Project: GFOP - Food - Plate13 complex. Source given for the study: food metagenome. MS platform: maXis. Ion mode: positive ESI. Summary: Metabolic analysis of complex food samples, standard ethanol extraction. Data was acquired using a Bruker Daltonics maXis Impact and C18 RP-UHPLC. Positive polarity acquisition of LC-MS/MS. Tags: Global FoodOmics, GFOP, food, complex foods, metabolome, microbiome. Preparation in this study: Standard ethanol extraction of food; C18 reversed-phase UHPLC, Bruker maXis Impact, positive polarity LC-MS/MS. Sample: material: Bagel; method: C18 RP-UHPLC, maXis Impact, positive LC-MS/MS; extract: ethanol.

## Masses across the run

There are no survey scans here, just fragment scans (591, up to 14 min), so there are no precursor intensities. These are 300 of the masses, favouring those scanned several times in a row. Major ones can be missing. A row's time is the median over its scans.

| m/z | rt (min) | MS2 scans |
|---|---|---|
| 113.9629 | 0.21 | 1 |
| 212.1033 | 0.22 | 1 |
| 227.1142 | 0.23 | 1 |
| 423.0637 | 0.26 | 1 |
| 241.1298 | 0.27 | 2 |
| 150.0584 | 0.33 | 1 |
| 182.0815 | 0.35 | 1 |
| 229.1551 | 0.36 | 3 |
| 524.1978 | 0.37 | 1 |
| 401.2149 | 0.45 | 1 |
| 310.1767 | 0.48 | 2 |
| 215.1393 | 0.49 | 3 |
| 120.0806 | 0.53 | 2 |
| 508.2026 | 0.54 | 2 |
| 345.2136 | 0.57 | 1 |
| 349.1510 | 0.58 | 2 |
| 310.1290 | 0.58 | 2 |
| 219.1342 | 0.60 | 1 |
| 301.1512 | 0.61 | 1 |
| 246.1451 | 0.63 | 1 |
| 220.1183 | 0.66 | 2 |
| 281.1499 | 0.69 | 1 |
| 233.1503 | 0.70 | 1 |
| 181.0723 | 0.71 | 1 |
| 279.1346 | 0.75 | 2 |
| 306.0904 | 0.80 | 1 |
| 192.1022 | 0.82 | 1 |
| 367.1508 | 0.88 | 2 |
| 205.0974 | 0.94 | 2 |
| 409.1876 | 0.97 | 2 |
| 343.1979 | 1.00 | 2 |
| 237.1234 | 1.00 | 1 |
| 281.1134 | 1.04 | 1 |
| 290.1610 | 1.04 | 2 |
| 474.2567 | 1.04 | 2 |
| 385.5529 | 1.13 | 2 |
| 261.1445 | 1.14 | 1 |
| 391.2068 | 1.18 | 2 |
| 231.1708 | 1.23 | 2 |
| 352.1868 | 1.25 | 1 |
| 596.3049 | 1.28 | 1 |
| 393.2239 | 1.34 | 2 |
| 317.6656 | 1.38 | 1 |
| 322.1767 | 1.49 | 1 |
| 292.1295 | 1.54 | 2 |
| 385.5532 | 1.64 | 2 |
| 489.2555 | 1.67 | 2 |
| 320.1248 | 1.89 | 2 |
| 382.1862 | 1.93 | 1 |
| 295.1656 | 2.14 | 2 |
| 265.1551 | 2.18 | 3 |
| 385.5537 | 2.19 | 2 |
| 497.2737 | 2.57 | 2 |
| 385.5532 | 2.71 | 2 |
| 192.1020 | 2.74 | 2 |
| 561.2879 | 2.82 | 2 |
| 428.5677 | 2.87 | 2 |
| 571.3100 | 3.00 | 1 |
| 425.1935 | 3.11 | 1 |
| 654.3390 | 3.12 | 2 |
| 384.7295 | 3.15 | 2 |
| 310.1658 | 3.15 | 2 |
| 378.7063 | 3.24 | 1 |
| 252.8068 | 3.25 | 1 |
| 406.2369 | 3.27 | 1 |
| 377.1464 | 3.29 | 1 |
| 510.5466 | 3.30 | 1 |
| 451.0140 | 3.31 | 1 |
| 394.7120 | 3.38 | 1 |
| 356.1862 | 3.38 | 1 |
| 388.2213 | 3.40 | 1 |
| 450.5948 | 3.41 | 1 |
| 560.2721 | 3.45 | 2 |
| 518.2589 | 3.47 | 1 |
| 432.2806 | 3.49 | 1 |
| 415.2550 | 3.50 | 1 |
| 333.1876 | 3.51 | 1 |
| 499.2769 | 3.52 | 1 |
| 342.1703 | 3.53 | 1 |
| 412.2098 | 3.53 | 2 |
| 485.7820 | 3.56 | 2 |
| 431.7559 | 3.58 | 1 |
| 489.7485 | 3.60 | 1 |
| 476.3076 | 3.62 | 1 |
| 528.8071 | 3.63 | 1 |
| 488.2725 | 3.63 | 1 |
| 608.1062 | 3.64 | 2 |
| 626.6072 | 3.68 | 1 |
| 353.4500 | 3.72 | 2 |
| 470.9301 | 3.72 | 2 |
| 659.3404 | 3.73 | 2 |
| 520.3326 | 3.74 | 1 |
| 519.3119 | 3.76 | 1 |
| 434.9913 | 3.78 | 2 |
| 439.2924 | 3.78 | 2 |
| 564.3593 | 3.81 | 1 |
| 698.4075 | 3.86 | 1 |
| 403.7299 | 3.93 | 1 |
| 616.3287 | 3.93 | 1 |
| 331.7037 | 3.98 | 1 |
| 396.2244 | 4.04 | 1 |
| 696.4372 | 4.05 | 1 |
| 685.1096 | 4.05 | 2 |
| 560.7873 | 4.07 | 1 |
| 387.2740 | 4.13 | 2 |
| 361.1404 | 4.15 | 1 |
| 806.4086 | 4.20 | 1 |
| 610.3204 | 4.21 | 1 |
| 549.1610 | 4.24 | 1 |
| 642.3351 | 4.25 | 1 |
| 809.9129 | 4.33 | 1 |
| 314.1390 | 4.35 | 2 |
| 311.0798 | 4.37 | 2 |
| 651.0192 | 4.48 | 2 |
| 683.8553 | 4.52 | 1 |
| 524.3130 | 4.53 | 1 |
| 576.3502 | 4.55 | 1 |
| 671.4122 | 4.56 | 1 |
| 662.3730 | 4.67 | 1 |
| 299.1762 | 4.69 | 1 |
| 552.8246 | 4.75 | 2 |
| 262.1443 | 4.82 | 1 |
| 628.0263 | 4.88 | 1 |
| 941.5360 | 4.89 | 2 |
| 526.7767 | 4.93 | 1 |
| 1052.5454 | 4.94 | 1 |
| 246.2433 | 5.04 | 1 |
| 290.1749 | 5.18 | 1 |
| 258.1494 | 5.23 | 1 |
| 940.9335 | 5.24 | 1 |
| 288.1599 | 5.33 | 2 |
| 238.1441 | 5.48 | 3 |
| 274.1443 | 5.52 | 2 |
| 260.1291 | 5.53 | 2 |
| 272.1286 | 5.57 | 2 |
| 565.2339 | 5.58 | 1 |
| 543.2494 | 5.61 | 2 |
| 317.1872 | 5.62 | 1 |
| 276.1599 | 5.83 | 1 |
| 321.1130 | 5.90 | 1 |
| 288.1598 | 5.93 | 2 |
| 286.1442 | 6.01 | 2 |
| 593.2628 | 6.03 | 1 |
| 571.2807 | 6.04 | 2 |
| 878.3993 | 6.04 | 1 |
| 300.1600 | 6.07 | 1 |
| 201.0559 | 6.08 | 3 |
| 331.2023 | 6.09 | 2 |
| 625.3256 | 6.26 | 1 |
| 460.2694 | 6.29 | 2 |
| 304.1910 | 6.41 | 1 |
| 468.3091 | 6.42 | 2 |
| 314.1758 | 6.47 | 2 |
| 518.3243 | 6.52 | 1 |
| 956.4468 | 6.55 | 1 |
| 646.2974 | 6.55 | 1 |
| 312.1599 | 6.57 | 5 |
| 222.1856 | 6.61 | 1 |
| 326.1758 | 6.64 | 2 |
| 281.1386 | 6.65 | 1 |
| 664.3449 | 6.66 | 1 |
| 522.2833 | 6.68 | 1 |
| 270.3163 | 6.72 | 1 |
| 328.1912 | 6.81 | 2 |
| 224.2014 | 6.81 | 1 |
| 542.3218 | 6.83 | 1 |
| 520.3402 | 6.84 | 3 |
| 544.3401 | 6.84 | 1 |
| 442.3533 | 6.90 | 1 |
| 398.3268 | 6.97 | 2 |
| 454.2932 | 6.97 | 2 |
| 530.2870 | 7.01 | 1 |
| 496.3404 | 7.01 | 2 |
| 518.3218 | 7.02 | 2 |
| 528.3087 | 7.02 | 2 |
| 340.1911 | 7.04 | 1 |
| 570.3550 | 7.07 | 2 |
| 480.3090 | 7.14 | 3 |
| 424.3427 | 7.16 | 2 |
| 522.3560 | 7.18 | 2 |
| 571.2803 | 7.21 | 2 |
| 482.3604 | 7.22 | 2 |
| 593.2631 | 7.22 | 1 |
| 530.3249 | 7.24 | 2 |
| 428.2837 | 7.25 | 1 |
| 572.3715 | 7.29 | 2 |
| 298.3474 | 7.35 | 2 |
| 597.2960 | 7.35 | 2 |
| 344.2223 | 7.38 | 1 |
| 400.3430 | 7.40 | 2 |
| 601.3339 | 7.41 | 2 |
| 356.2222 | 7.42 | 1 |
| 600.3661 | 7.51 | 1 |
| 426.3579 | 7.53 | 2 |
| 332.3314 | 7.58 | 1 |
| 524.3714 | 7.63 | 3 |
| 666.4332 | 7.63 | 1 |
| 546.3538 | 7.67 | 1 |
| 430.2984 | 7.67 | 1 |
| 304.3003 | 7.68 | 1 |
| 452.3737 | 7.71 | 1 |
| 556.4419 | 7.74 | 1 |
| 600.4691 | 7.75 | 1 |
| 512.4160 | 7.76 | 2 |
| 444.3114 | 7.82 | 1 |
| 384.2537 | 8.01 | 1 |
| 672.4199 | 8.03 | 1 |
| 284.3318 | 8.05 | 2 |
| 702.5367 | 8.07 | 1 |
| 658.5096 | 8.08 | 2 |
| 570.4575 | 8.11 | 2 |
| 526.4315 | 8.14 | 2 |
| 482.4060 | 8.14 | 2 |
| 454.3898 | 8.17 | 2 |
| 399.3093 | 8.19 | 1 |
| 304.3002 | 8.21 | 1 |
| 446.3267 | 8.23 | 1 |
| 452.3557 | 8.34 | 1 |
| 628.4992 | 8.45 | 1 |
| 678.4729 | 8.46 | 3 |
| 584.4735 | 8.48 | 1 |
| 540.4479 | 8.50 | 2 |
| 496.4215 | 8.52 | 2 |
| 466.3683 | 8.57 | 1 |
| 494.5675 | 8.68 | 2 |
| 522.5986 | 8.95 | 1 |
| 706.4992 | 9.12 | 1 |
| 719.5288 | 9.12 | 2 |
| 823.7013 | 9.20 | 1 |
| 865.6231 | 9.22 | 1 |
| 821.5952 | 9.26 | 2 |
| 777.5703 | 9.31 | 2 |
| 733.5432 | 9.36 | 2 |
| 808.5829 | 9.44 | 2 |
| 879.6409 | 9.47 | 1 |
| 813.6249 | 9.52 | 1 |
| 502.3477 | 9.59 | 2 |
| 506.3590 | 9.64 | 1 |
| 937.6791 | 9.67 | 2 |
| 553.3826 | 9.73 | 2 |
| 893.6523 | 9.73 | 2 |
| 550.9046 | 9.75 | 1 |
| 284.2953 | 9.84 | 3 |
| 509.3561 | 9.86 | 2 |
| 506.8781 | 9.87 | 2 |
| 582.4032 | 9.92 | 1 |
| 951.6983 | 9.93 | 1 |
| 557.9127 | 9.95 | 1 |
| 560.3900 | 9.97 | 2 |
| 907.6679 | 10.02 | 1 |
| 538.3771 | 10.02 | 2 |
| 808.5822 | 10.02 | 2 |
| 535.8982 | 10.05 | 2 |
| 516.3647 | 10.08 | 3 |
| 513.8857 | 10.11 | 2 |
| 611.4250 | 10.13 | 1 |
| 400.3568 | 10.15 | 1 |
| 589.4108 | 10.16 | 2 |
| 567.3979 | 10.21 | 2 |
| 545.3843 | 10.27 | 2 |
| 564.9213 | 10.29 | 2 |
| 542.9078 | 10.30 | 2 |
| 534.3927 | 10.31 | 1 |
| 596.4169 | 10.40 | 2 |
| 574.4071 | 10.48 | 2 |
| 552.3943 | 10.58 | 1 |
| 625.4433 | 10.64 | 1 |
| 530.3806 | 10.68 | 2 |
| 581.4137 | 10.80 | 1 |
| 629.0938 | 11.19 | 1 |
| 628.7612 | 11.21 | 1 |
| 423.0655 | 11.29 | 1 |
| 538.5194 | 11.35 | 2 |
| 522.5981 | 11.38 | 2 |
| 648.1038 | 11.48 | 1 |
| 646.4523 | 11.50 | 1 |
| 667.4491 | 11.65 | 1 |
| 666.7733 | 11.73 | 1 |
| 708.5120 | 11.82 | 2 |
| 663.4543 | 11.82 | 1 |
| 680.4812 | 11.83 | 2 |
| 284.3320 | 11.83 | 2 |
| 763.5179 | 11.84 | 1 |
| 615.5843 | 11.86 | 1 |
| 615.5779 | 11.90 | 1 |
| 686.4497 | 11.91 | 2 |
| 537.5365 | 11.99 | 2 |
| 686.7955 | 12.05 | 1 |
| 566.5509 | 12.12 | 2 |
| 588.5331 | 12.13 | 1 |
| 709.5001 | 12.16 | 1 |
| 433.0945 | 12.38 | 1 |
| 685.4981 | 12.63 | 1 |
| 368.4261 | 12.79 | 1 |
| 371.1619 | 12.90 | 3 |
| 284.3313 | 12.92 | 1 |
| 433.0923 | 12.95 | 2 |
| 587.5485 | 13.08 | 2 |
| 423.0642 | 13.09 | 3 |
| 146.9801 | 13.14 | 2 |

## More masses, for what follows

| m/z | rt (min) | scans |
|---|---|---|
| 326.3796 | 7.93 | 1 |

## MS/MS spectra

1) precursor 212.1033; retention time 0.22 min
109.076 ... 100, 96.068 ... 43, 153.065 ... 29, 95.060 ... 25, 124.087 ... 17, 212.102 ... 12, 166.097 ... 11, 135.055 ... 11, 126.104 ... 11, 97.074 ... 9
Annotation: Likely N-Acetyl-3-methylhistidine, CC(=O)NC(Cc1cncn1C)C(=O)O (C9H13N3O3, [M+H]+). Confidence 0.78. Likely class: Carboxylic acids and derivatives.
Assigned peaks: 95.060 C5H7N2+ (piece *Cc1cncn1C); 109.076 C6H9N2+; 124.087 C6H10N3+ loss of C3H4O3; 135.055 C7H7N2O+ loss of C2H7NO2; 153.065 C7H9N2O2+ (piece *C(Cc1cncn1C)C(=O)O); 166.097 C8H12N3O+ loss of CH2O2; 212.102 precursor
Possible structures for C9H13N3O3 [M+H]+ (probability): 0.78 N-Acetyl-3-methylhistidine, CC(=O)NC(Cc1cncn1C)C(=O)O; 0.03 N-Acetyl-1-methyl-histidine, CC(=O)NC(Cc1cn(C)cn1)C(=O)O; 0.19 other

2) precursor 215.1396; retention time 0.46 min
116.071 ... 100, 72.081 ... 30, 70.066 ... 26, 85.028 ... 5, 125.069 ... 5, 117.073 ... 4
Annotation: Valylproline, C10H18N2O3, [M+H]+, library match (level 2). SMILES CC(C)C(N)C(=O)N1CCCC1C(=O)O. Belongs to Organic acids and derivatives > Carboxylic acids and derivatives.
Assigned peaks: 70.066 C4H8N+ pyrrolinium (proline/pyrrolidine immonium); 72.081 C4H10N+ valine immonium; 116.071 C5H10NO2+ (piece *N1CCCC1C(=O)O)

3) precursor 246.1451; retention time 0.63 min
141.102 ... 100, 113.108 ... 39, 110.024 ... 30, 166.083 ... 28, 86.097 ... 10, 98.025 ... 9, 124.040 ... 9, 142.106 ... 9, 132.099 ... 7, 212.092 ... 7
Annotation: Tentatively Asn-Leu, CC(C)CC(NC(=O)C(N)CC(N)=O)C(=O)O or a related isomer (C10H19N3O4, [M+H]+). Confidence 0.65. Likely class: Carboxylic acids and derivatives.
Assigned peaks: 86.097 C5H12N+; 110.024 C5H4NO2+; 113.108 C6H13N2+; 124.040 C6H6NO2+; 141.102 C7H13N2O+; 166.083 C4H12N3O4+ loss of C6H8

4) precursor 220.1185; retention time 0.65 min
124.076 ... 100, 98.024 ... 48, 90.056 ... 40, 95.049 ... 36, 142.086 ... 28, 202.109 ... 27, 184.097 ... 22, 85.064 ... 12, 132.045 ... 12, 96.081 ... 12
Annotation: pantothenic acid, CC(C)(CO)C(O)C(=O)NCCC(=O)O; C9H17NO5, [M+H]+. No standard was run. Confidence 0.93. Likely class: Organooxygen compounds.
Assigned peaks: 85.064 C5H9O+; 90.056 C3H8NO2+; 95.049 C6H7O+; 96.081 C6H10N+; 98.024 C4H4NO2+; 124.076 C7H10NO+; 132.045 C8H6NO+; 142.086 C7H12NO2+ loss of C2H6O3; 184.097 C9H14NO3+ loss of 2 H2O
Possible structures for C9H17NO5 [M+H]+ (probability): 0.93 pantothenic acid, CC(C)(CO)C(O)C(=O)NCCC(=O)O; 0.07 other

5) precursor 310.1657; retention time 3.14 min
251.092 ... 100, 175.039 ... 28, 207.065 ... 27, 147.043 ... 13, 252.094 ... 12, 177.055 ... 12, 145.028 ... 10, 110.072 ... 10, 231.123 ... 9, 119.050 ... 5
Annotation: Sinapine, COc1cc(C=CC(=O)OCC[N+](C)(C)C)cc(OC)c1O; C16H24NO5, [M]+. No standard was run. Confidence 0.94. Likely class: Cinnamic acids and derivatives.
Assigned peaks: 119.050 C8H7O+; 145.028 C9H5O2+; 147.043 C9H7O2+ coumaroyl acylium; 177.055 C10H9O3+ feruloyl acylium; 207.065 C11H11O4+ (piece *C(=O)C=Cc1cc(OC)c(O)c(OC)c1); 231.123 C11H19O5+ loss of C5H5N; 251.092 C13H15O5+ (piece *CCOC(=O)C=Cc1cc(OC)c(O)c(OC)c1)
Possible structures for C16H24NO5 [M]+ (probability): 0.94 Sinapine, COc1cc(C=CC(=O)OCC[N+](C)(C)C)cc(OC)c1O; 0.06 other

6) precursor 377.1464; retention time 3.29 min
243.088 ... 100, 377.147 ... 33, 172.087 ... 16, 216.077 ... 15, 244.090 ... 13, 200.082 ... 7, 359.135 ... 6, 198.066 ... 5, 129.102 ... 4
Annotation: Putatively Riboflavin (C17H20N4O6, [M+H]+): Cc1cc2nc3c(O)nc(=O)nc-3n(CC(O)C(O)C(O)CO)c2cc1C.
Assigned peaks: 172.087 C10H10N3+; 198.066 C11H8N3O+; 200.082 C11H10N3O+; 243.088 C12H11N4O2+ (piece *n1c2nc(=O)nc(O)c-2nc2cc(C)c(C)cc21); 359.135 C17H19N4O5+ loss of H2O; 377.147 precursor

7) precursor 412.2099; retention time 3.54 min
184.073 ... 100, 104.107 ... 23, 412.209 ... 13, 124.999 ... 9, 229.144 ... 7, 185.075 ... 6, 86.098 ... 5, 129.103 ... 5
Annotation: Tentatively the lipid LPC 9:1;O (C17H34NO8P, [M+H]+). Confidence 0.51.
Assigned peaks: 104.107 C5H14NO+; 184.073 C5H15NO4P+; 229.144 C12H21O4+; 412.209 precursor

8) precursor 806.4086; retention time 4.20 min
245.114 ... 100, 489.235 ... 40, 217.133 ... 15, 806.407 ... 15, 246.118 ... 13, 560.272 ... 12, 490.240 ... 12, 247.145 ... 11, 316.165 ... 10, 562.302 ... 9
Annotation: Tentatively CC(NC(=O)C(NC(=O)C(N)Cc1ccccc1)C(C)C)C(=O)N1CCCC1C(=O)NC(Cc1ccccc1)C(=O)N1CCCC1C(=O)NC(CCC(=O)O)C(=O)O or a related isomer (C41H55N7O10, [M+H]+). Confidence 0.60. Likely class: Carboxylic acids and derivatives.
Assigned peaks: 217.133 C13H17N2O+; 245.114 C11H13N6O+; 247.145 C14H19N2O2+; 316.165 C17H22N3O3+; 489.235 C24H33N4O7+; 560.272 C27H38N5O8+; 806.407 precursor

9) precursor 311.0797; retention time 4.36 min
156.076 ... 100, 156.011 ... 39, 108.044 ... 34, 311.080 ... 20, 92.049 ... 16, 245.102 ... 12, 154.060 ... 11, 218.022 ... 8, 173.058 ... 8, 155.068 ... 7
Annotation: Likely Sulfadimethoxine, COc1cc(NS(=O)(=O)c2ccc(N)cc2)nc(OC)n1 (C12H14N4O4S, [M+H]+). Confidence 0.79. Likely class: Benzene and substituted derivatives.
Assigned peaks: 92.049 C6H6N+ (piece *c1ccc(N)cc1); 108.044 C6H6NO+; 154.060 C6H8N3O2+ (piece *Nc1cc(OC)nc(OC)n1); 156.011 C6H6NO2S+ (piece *S(=O)(=O)c1ccc(N)cc1); 156.076 C6H10N3O2+ (piece *Nc1cc(OC)nc(OC)n1); 245.102 C12H13N4O2+ loss of H2O2S; 311.080 precursor
Possible structures for C12H14N4O4S [M+H]+ (probability): 0.79 Sulfadimethoxine, COc1cc(NS(=O)(=O)c2ccc(N)cc2)nc(OC)n1; 0.09 sulphamoprine, COc1cc(OC)nc(NS(=O)(=O)c2ccc(N)cc2)n1; 0.05 Sulfadoxine, COc1ncnc(NS(=O)(=O)c2ccc(N)cc2)c1OC; 0.07 other

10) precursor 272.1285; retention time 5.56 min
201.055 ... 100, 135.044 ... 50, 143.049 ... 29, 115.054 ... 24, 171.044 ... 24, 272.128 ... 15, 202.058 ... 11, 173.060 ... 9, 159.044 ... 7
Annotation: Level 2: Piperyline | C16H17NO3 | [M+H]+ | O=C(C=CC=Cc1ccc2c(c1)OCO2)N1CCCC1. (Organoheterocyclic compounds / Benzodioxoles).
Assigned peaks: 115.054 C9H7+; 135.044 C8H7O2+; 143.049 C10H7O+; 159.044 C10H7O2+; 171.044 C11H7O2+; 173.060 C11H9O2+ (piece *C=CC=Cc1ccc2c(c1)OCO2); 201.055 C12H9O3+ (piece *C(=O)C=CC=Cc1ccc2c(c1)OCO2); 272.128 precursor

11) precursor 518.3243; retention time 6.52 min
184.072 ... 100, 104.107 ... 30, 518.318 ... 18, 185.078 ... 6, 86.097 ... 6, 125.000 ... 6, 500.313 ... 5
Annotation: [M+H]+ of LPC 18:3, C26H48NO7P (rule-based lipid annotation).
Assigned peaks: 104.107 C5H14NO+; 125.000 C2H6O4P+; 500.313 C26H47NO6P+ loss of H2O; 518.318 precursor

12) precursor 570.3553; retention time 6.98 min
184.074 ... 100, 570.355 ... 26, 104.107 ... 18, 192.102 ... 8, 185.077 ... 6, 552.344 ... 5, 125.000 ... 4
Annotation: Level 3: LPC 22:5 | C30H52NO7P | [M+H]+.
Assigned peaks: 104.107 C5H14NO+; 125.000 C2H6O4P+; 184.074 C5H15NO4P+; 192.102 C11H14NO2+; 552.344 C30H51NO6P+ loss of H2O; 570.355 precursor

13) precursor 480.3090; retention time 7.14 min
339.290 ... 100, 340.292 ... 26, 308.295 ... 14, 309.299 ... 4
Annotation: Fragments are those of a lysophosphatidylethanolamine. Mass fits LPE 18:1, C23H46NO7P, as [M+H]+.
Assigned peaks: 308.295 C20H38NO+; 339.290 C21H39O3+

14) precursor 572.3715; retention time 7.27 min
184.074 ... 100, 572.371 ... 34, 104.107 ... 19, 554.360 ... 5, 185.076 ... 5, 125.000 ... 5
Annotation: Level 3: LPC 22:4 | C30H54NO7P | [M+H]+.
Assigned peaks: 104.107 C5H14NO+; 125.000 C2H6O4P+; 184.074 C5H15NO4P+; 554.360 C30H53NO6P+ loss of H2O; 572.371 precursor

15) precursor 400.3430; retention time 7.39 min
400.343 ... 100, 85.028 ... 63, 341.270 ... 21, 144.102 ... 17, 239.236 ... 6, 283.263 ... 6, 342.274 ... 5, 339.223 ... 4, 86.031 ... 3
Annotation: CAR 16:0, C23H45NO4, [M+H]+; acylcarnitine by its class-specific fragments. Branching and the place of the chain on the backbone are not determined.
Assigned peaks: 85.028 C4H5O2+; 144.102 C7H14NO2+; 283.263 C18H35O2+; 400.343 precursor

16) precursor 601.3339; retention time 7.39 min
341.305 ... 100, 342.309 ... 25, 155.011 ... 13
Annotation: Probably LPI 18:0, C27H53O12P, as [M+H]+. Confidence 0.78.
Assigned peaks: 155.011 C3H8O5P+; 341.305 C21H41O3+

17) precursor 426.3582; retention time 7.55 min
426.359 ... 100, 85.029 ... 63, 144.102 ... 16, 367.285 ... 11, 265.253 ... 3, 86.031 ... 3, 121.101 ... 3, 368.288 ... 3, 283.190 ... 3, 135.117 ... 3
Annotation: CAR 18:1, C25H47NO4, [M+H]+; acylcarnitine by its class-specific fragments.
Assigned peaks: 85.029 C4H5O2+; 121.101 C9H13+; 135.117 C10H15+; 144.102 C7H14NO2+; 265.253 C18H33O+; 283.190 C16H27O4+; 367.285 C22H39O4+ loss of C3H9N; 426.359 precursor

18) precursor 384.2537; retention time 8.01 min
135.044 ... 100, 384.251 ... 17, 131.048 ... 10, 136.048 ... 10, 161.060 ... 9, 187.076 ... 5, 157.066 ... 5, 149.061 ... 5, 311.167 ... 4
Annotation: Level 2: guineensine | C24H33NO3 | [M+H]+ | CC(C)CNC(=O)C=CC=CCCCCCCC=Cc1ccc2c(c1)OCO2 Chain isomers are possible. Class: Organoheterocyclic compounds / Benzodioxoles.
Assigned peaks: 135.044 C8H7O2+; 157.066 C11H9O+; 161.060 C10H9O2+; 384.251 precursor

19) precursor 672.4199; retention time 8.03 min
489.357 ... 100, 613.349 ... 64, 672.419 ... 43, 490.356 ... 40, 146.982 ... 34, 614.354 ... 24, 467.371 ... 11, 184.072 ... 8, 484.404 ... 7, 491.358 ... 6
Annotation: Lipid PC 25:1;O (C33H64NO9P, [M+Na]+); chains and positions are not fixed. Confidence 0.98.
Assigned peaks: 146.982 C2H5NaO4P+; 467.371 C26H52NaO5+; 489.357 C30H49O5+; 613.349 C30H55NaO9P+ loss of C3H9N; 672.419 precursor

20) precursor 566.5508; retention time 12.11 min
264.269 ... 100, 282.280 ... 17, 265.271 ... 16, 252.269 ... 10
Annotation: Level 3: Cer 18:1;O2/18:0 | C36H71NO3 | [M+H]+.
Assigned peaks: 252.269 C17H34N+; 264.269 C18H34N+; 282.280 C18H36NO+

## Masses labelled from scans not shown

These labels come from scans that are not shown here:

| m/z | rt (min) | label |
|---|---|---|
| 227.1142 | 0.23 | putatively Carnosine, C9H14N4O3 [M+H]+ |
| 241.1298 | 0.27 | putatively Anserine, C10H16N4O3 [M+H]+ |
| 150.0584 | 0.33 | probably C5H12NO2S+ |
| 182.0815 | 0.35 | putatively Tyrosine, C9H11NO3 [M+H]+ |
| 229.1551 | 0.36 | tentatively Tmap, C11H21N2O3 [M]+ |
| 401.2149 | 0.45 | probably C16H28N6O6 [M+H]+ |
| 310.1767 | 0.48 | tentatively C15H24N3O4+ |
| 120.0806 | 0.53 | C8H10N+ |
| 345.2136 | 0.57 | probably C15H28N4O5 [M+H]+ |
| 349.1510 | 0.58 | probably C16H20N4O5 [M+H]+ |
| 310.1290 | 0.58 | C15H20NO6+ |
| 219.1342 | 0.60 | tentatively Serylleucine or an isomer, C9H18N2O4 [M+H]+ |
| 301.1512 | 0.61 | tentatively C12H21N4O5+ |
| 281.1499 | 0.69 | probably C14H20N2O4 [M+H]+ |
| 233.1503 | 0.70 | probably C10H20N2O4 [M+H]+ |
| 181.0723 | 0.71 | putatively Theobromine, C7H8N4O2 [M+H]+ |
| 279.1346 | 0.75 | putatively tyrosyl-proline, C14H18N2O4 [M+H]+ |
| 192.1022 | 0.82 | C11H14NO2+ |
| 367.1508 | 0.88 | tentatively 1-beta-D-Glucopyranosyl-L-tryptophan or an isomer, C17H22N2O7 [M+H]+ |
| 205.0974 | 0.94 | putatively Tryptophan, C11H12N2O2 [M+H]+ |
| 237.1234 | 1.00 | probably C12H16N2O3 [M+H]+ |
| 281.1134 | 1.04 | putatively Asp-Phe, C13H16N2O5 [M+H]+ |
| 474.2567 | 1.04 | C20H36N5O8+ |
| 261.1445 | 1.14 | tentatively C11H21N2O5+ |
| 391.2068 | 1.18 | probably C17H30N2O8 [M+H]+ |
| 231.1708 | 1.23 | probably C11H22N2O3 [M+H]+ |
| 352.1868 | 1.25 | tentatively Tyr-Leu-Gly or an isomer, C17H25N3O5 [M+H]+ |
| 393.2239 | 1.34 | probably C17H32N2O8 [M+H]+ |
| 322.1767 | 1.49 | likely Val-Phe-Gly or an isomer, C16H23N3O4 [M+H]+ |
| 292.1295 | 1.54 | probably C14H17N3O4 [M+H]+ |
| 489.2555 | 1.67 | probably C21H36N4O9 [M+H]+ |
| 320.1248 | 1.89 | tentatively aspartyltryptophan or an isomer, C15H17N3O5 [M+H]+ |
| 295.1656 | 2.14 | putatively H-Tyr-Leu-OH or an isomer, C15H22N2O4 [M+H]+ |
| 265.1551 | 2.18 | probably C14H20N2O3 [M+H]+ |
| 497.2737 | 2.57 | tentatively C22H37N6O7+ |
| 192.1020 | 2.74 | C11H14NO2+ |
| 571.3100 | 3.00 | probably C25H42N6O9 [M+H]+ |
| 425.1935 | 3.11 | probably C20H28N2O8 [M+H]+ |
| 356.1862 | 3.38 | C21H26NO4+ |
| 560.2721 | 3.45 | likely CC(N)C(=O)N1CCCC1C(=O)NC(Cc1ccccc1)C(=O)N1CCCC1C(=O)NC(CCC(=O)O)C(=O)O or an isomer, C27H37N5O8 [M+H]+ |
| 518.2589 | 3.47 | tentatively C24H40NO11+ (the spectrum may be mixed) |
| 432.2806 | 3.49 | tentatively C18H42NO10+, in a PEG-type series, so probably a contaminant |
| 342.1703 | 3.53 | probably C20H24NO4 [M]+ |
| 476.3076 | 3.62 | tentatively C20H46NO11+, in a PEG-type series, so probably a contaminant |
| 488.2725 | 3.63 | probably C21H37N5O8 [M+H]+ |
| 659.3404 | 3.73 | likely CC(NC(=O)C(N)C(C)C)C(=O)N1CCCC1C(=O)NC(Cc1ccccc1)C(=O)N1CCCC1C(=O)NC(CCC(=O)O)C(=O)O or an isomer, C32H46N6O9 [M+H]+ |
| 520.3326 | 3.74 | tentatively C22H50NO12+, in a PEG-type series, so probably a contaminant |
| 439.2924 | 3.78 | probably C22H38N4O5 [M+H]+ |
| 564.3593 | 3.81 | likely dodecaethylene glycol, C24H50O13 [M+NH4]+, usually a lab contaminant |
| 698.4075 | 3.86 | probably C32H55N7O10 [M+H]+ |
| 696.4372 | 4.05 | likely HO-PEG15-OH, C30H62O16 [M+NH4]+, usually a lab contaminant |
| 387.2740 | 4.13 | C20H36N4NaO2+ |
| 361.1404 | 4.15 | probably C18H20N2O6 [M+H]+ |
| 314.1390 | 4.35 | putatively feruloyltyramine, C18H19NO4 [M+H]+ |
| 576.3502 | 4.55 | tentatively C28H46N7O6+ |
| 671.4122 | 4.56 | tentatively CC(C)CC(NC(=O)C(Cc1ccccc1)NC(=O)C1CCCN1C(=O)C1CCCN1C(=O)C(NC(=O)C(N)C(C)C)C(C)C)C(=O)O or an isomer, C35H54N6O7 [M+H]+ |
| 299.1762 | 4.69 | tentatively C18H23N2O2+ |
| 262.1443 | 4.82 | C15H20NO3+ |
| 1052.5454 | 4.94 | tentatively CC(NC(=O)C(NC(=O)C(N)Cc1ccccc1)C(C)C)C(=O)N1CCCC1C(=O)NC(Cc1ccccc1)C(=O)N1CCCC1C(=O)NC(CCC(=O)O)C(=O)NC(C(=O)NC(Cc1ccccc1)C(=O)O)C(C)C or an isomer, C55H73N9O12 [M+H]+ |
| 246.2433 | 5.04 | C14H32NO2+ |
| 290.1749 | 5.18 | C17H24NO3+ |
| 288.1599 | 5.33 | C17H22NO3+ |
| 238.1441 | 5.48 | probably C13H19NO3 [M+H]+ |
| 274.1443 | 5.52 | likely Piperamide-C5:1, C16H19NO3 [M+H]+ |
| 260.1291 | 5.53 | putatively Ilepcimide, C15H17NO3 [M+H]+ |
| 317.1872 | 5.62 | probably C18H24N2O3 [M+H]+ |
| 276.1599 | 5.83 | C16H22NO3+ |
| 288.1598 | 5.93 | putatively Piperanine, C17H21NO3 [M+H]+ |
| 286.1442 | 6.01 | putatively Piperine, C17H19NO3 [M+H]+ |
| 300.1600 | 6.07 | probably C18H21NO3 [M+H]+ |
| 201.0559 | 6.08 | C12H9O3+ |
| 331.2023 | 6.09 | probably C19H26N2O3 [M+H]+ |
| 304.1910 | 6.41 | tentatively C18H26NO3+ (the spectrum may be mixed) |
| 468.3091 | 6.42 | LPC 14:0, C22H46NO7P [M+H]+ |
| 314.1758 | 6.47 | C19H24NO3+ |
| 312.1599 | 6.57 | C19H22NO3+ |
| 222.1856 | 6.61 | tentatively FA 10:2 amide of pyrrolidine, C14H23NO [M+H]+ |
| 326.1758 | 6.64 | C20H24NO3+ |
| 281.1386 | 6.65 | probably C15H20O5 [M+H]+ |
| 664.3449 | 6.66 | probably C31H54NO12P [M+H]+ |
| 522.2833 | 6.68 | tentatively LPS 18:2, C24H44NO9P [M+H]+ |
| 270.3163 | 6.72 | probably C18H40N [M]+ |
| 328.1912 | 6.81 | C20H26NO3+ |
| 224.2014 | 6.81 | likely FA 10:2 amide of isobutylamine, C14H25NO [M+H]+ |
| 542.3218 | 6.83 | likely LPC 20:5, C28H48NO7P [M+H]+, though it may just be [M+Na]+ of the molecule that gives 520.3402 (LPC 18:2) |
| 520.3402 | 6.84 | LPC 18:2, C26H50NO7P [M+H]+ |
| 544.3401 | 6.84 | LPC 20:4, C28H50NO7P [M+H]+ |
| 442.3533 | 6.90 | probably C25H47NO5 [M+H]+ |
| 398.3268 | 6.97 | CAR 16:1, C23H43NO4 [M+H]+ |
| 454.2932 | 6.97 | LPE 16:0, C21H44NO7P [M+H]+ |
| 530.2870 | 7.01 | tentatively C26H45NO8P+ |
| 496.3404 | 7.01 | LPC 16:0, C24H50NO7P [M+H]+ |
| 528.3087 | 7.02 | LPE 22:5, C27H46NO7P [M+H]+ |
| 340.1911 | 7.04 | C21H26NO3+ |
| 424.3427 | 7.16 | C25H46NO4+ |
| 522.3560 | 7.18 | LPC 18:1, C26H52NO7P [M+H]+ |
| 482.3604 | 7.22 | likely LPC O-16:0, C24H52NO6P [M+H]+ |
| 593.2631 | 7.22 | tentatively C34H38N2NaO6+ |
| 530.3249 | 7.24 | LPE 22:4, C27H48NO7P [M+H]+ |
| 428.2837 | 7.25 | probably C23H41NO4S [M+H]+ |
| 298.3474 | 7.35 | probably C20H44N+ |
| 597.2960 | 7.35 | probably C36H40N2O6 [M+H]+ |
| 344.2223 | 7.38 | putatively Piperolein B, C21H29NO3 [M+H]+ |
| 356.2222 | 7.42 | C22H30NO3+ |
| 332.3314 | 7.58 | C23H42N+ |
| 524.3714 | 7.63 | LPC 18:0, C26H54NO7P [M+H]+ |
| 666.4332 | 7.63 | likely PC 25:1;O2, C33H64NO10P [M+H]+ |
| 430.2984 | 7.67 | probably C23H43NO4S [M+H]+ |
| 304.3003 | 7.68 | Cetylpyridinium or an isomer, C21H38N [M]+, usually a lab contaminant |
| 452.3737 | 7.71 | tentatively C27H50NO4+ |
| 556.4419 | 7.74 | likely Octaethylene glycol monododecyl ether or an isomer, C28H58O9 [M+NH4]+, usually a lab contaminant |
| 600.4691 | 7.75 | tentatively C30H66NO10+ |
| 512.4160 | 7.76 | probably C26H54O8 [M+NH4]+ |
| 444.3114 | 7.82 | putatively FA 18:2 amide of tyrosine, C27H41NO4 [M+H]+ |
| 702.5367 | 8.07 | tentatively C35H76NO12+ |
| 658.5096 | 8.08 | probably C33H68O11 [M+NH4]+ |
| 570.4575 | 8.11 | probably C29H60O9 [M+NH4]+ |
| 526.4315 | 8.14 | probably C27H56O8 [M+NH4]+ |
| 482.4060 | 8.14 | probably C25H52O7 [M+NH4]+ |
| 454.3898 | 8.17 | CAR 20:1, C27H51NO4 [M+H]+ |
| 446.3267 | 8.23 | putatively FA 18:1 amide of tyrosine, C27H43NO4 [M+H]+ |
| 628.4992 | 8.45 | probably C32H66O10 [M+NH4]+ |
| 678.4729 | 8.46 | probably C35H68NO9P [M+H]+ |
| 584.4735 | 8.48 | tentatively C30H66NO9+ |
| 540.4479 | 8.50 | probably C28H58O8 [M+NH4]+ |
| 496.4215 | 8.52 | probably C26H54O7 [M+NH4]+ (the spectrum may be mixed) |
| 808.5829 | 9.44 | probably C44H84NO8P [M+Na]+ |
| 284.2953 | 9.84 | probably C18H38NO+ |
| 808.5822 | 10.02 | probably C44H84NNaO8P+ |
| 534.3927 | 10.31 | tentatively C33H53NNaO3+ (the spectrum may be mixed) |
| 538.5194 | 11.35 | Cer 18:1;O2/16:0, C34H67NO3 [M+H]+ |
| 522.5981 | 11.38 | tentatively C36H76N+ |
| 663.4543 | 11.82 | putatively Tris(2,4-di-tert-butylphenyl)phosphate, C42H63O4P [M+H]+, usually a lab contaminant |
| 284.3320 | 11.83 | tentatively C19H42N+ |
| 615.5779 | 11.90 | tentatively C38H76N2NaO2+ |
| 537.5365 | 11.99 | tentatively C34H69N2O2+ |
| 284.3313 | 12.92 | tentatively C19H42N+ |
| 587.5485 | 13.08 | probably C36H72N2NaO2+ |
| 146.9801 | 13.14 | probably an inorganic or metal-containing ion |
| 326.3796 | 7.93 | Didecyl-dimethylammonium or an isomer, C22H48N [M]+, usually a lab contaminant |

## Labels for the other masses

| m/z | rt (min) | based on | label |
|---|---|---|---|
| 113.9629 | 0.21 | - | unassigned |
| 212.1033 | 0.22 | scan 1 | likely N-Acetyl-3-methylhistidine, C9H13N3O3 [M+H]+ |
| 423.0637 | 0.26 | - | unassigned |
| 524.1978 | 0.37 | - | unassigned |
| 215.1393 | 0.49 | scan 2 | putatively Valylproline, C10H18N2O3 [M+H]+ |
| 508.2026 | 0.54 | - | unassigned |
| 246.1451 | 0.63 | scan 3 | tentatively Asn-Leu or an isomer, C10H19N3O4 [M+H]+ |
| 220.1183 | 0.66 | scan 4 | pantothenic acid, C9H17NO5 [M+H]+ |
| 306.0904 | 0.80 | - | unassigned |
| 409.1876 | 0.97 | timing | probably [2M+H]+ of the molecule that gives 205.0974 (putatively Tryptophan) |
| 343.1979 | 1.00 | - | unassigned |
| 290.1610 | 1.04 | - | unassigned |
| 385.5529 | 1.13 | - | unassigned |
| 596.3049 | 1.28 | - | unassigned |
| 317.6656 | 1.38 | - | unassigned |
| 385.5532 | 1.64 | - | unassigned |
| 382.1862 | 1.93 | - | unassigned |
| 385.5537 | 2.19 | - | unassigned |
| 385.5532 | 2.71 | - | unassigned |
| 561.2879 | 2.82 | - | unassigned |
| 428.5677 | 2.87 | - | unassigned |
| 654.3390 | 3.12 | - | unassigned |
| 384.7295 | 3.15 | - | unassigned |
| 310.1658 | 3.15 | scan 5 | Sinapine, C16H24NO5 [M]+ |
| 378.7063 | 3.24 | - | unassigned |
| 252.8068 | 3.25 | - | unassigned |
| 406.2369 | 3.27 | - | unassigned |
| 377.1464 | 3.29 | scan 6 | putatively Riboflavin, C17H20N4O6 [M+H]+ |
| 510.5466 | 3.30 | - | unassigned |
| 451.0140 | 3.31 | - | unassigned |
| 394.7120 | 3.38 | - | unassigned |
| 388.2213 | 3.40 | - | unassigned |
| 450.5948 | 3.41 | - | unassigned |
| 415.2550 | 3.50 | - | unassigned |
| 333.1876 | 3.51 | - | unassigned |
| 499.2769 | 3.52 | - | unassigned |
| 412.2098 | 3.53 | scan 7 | tentatively LPC 9:1;O, C17H34NO8P [M+H]+ |
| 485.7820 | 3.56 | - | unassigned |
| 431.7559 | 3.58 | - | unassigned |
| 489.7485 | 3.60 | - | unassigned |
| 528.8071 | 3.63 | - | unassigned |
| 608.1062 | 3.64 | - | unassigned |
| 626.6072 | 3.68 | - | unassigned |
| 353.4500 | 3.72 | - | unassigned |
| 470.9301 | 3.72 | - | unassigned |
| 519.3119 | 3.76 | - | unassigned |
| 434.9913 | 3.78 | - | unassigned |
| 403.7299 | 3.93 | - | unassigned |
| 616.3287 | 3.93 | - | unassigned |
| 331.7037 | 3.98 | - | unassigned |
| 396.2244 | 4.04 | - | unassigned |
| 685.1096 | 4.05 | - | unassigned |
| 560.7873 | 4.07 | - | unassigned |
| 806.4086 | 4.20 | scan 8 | tentatively CC(NC(=O)C(NC(=O)C(N)Cc1ccccc1)C(C)C)C(=O)N1CCCC1C(=O)NC(Cc1ccccc1)C(=O)N1CCCC1C(=O)NC(CCC(=O)O)C(=O)O or an isomer, C41H55N7O10 [M+H]+ |
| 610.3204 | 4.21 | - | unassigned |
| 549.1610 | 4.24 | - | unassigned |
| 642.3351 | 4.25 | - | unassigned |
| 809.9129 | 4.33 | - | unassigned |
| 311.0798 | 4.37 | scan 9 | likely Sulfadimethoxine, C12H14N4O4S [M+H]+, often an added standard |
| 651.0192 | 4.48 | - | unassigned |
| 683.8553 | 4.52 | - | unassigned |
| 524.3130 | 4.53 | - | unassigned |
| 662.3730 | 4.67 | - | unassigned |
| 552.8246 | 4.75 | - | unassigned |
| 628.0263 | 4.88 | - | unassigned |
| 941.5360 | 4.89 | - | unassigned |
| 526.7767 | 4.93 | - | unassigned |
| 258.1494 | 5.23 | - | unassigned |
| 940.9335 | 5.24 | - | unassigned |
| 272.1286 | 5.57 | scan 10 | putatively Piperyline, C16H17NO3 [M+H]+ |
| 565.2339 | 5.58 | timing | probably [2M+Na]+ of the molecule that gives 272.1286 (putatively Piperyline) |
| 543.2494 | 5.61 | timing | probably [2M+H]+ of the molecule that gives 272.1286 (putatively Piperyline) |
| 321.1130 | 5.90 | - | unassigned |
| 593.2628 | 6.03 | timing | probably [2M+Na]+ of the molecule that gives 286.1442 (putatively Piperine) |
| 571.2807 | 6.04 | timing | probably [2M+H]+ of the molecule that gives 286.1442 (putatively Piperine) |
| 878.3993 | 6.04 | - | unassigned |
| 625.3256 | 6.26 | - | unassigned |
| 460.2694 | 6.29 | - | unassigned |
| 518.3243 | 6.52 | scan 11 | LPC 18:3, C26H48NO7P [M+H]+ |
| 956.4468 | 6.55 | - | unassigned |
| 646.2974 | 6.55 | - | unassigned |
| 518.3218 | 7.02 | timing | probably [M+Na]+ of the molecule that gives 496.3404 (LPC 16:0) |
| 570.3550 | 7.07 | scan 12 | LPC 22:5, C30H52NO7P [M+H]+ |
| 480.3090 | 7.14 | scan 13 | LPE 18:1, C23H46NO7P [M+H]+ |
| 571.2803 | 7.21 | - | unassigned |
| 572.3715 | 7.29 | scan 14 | LPC 22:4, C30H54NO7P [M+H]+ |
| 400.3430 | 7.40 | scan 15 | CAR 16:0, C23H45NO4 [M+H]+ |
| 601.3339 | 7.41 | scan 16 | likely LPI 18:0, C27H53O12P [M+H]+ |
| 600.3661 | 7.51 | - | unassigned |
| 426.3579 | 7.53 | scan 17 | CAR 18:1, C25H47NO4 [M+H]+ |
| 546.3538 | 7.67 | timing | probably [M+Na]+ of the molecule that gives 524.3714 (LPC 18:0) |
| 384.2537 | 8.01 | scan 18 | putatively guineensine or an isomer, C24H33NO3 [M+H]+ |
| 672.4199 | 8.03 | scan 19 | PC 25:1;O, C33H64NO9P [M+Na]+ |
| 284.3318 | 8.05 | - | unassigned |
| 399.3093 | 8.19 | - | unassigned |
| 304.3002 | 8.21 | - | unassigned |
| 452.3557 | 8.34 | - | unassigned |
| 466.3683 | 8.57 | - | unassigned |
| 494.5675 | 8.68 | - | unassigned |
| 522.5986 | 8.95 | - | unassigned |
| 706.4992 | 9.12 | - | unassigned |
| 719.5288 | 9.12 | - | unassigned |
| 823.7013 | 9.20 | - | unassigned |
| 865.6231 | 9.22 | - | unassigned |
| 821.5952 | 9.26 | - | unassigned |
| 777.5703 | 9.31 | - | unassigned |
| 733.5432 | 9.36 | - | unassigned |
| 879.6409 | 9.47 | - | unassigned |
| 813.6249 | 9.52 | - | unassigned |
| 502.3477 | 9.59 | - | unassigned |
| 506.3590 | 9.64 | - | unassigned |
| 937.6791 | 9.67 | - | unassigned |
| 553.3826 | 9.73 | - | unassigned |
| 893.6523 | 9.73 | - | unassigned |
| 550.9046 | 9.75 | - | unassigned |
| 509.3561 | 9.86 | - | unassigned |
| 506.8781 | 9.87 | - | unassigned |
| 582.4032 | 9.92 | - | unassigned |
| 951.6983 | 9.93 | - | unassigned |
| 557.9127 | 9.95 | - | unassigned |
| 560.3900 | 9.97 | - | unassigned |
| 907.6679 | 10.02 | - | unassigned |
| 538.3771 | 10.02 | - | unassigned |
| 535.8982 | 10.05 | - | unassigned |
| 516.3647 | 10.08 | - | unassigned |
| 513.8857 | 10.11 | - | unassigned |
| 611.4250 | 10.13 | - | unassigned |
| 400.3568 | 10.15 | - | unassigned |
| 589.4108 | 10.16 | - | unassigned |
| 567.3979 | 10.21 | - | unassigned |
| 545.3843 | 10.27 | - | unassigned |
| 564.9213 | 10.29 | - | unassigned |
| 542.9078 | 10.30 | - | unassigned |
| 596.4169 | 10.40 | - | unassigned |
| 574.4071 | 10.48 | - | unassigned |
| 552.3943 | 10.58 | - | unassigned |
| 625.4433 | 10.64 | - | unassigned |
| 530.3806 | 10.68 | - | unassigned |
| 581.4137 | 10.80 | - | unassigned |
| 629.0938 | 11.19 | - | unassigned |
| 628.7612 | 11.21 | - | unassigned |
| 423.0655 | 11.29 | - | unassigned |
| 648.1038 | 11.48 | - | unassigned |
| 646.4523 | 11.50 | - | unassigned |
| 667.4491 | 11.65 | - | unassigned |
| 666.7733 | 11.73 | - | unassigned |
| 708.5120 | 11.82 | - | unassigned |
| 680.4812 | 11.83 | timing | probably [M+NH4]+ of the molecule that gives 663.4543 (putatively Tris(2,4-di-tert-butylphenyl)phosphate), usually a lab contaminant |
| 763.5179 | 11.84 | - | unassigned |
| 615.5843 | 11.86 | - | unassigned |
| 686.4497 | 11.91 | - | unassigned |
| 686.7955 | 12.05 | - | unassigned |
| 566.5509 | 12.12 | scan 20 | Cer 18:1;O2/18:0, C36H71NO3 [M+H]+ |
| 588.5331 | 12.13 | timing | probably [M+Na]+ of the molecule that gives 566.5509 (Cer 18:1;O2/18:0) |
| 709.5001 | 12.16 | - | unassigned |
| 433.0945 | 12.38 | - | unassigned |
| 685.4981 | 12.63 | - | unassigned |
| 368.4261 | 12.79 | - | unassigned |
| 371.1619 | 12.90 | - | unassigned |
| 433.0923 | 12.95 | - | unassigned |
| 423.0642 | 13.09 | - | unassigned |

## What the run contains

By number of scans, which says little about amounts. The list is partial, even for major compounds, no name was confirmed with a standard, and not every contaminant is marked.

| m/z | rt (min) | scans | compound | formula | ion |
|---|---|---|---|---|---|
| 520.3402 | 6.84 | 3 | LPC 18:2 | C26H50NO7P | [M+H]+ |
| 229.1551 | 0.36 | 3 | tentatively Tmap | C11H21N2O3 | [M]+ |
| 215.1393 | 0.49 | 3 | putatively Valylproline | C10H18N2O3 | [M+H]+ |
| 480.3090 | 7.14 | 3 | LPE 18:1 | C23H46NO7P | [M+H]+ |
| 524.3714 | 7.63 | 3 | LPC 18:0 | C26H54NO7P | [M+H]+ |
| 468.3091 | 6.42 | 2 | LPC 14:0 | C22H46NO7P | [M+H]+ |
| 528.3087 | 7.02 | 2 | LPE 22:5 | C27H46NO7P | [M+H]+ |
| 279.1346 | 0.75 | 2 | putatively tyrosyl-proline | C14H18N2O4 | [M+H]+ |
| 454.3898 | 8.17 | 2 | CAR 20:1 | C27H51NO4 | [M+H]+ |
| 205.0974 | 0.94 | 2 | putatively Tryptophan | C11H12N2O2 | [M+H]+ |
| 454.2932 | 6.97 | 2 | LPE 16:0 | C21H44NO7P | [M+H]+ |
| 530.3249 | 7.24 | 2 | LPE 22:4 | C27H48NO7P | [M+H]+ |
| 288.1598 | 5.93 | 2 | putatively Piperanine | C17H21NO3 | [M+H]+ |
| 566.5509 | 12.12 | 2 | Cer 18:1;O2/18:0 | C36H71NO3 | [M+H]+ |
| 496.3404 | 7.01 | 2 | LPC 16:0 | C24H50NO7P | [M+H]+ |
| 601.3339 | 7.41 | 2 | likely LPI 18:0 | C27H53O12P | [M+H]+ |
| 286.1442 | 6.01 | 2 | putatively Piperine | C17H19NO3 | [M+H]+ |
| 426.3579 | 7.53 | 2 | CAR 18:1 | C25H47NO4 | [M+H]+ |
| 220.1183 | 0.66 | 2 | pantothenic acid | C9H17NO5 | [M+H]+ |
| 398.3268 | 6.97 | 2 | CAR 16:1 | C23H43NO4 | [M+H]+ |
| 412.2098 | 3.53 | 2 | tentatively LPC 9:1;O | C17H34NO8P | [M+H]+ |
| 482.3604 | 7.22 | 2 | likely LPC O-16:0 | C24H52NO6P | [M+H]+ |
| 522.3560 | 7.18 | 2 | LPC 18:1 | C26H52NO7P | [M+H]+ |
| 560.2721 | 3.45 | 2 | likely CC(N)C(=O)N1CCCC1C(=O)NC(Cc1ccccc1)C(=O)N1CCCC1C(=O)NC(CCC(=O)O)C(=O)O or an isomer | C27H37N5O8 | [M+H]+ |
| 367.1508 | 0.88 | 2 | tentatively 1-beta-D-Glucopyranosyl-L-tryptophan or an isomer | C17H22N2O7 | [M+H]+ |
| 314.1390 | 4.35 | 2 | putatively feruloyltyramine | C18H19NO4 | [M+H]+ |
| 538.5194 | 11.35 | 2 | Cer 18:1;O2/16:0 | C34H67NO3 | [M+H]+ |
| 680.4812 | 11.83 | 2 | putatively Tris(2,4-di-tert-butylphenyl)phosphate, usually a lab contaminant | C42H63O4P | probably [M+NH4]+ |
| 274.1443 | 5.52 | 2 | likely Piperamide-C5:1 | C16H19NO3 | [M+H]+ |
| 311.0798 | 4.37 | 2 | likely Sulfadimethoxine, often an added standard | C12H14N4O4S | [M+H]+ |
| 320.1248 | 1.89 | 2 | tentatively aspartyltryptophan or an isomer | C15H17N3O5 | [M+H]+ |
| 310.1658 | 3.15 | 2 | Sinapine | C16H24NO5 | [M]+ |
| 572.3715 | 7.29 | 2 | LPC 22:4 | C30H54NO7P | [M+H]+ |
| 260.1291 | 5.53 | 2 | putatively Ilepcimide | C15H17NO3 | [M+H]+ |
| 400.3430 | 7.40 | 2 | CAR 16:0 | C23H45NO4 | [M+H]+ |
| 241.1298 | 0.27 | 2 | putatively Anserine | C10H16N4O3 | [M+H]+ |
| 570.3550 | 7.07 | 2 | LPC 22:5 | C30H52NO7P | [M+H]+ |
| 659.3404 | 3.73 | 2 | likely CC(NC(=O)C(N)C(C)C)C(=O)N1CCCC1C(=O)NC(Cc1ccccc1)C(=O)N1CCCC1C(=O)NC(CCC(=O)O)C(=O)O or an isomer | C32H46N6O9 | [M+H]+ |
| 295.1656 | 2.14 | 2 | putatively H-Tyr-Leu-OH or an isomer | C15H22N2O4 | [M+H]+ |
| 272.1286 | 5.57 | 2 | putatively Piperyline | C16H17NO3 | [M+H]+ |
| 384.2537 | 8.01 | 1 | putatively guineensine or an isomer | C24H33NO3 | [M+H]+ |
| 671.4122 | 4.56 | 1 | tentatively CC(C)CC(NC(=O)C(Cc1ccccc1)NC(=O)C1CCCN1C(=O)C1CCCN1C(=O)C(NC(=O)C(N)C(C)C)C(C)C)C(=O)O or an isomer | C35H54N6O7 | [M+H]+ |
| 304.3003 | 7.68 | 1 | Cetylpyridinium or an isomer, usually a lab contaminant | C21H38N | [M]+ |
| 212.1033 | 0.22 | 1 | likely N-Acetyl-3-methylhistidine | C9H13N3O3 | [M+H]+ |
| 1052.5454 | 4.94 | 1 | tentatively CC(NC(=O)C(NC(=O)C(N)Cc1ccccc1)C(C)C)C(=O)N1CCCC1C(=O)NC(Cc1ccccc1)C(=O)N1CCCC1C(=O)NC(CCC(=O)O)C(=O)NC(C(=O)NC(Cc1ccccc1)C(=O)O)C(C)C or an isomer | C55H73N9O12 | [M+H]+ |
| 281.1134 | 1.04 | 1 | putatively Asp-Phe | C13H16N2O5 | [M+H]+ |
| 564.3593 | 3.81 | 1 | likely dodecaethylene glycol, usually a lab contaminant | C24H50O13 | [M+NH4]+ |
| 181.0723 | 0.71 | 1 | putatively Theobromine | C7H8N4O2 | [M+H]+ |
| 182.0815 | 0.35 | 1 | putatively Tyrosine | C9H11NO3 | [M+H]+ |
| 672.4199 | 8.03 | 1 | PC 25:1;O | C33H64NO9P | [M+Na]+ |
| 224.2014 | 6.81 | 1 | likely FA 10:2 amide of isobutylamine | C14H25NO | [M+H]+ |
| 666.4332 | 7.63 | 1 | likely PC 25:1;O2 | C33H64NO10P | [M+H]+ |
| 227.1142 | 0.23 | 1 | putatively Carnosine | C9H14N4O3 | [M+H]+ |
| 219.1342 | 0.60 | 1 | tentatively Serylleucine or an isomer | C9H18N2O4 | [M+H]+ |
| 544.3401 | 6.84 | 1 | LPC 20:4 | C28H50NO7P | [M+H]+ |
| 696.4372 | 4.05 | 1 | likely HO-PEG15-OH, usually a lab contaminant | C30H62O16 | [M+NH4]+ |
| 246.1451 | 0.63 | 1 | tentatively Asn-Leu or an isomer | C10H19N3O4 | [M+H]+ |
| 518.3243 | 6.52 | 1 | LPC 18:3 | C26H48NO7P | [M+H]+ |
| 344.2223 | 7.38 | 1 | putatively Piperolein B | C21H29NO3 | [M+H]+ |
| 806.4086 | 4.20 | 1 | tentatively CC(NC(=O)C(NC(=O)C(N)Cc1ccccc1)C(C)C)C(=O)N1CCCC1C(=O)NC(Cc1ccccc1)C(=O)N1CCCC1C(=O)NC(CCC(=O)O)C(=O)O or an isomer | C41H55N7O10 | [M+H]+ |
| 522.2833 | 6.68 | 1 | tentatively LPS 18:2 | C24H44NO9P | [M+H]+ |
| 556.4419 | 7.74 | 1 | likely Octaethylene glycol monododecyl ether or an isomer, usually a lab contaminant | C28H58O9 | [M+NH4]+ |
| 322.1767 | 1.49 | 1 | likely Val-Phe-Gly or an isomer | C16H23N3O4 | [M+H]+ |
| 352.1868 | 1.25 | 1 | tentatively Tyr-Leu-Gly or an isomer | C17H25N3O5 | [M+H]+ |
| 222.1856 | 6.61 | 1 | tentatively FA 10:2 amide of pyrrolidine | C14H23NO | [M+H]+ |
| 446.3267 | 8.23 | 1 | putatively FA 18:1 amide of tyrosine | C27H43NO4 | [M+H]+ |
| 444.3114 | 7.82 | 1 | putatively FA 18:2 amide of tyrosine | C27H41NO4 | [M+H]+ |
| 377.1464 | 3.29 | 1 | putatively Riboflavin | C17H20N4O6 | [M+H]+ |
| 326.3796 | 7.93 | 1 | Didecyl-dimethylammonium or an isomer, usually a lab contaminant | C22H48N | [M]+ |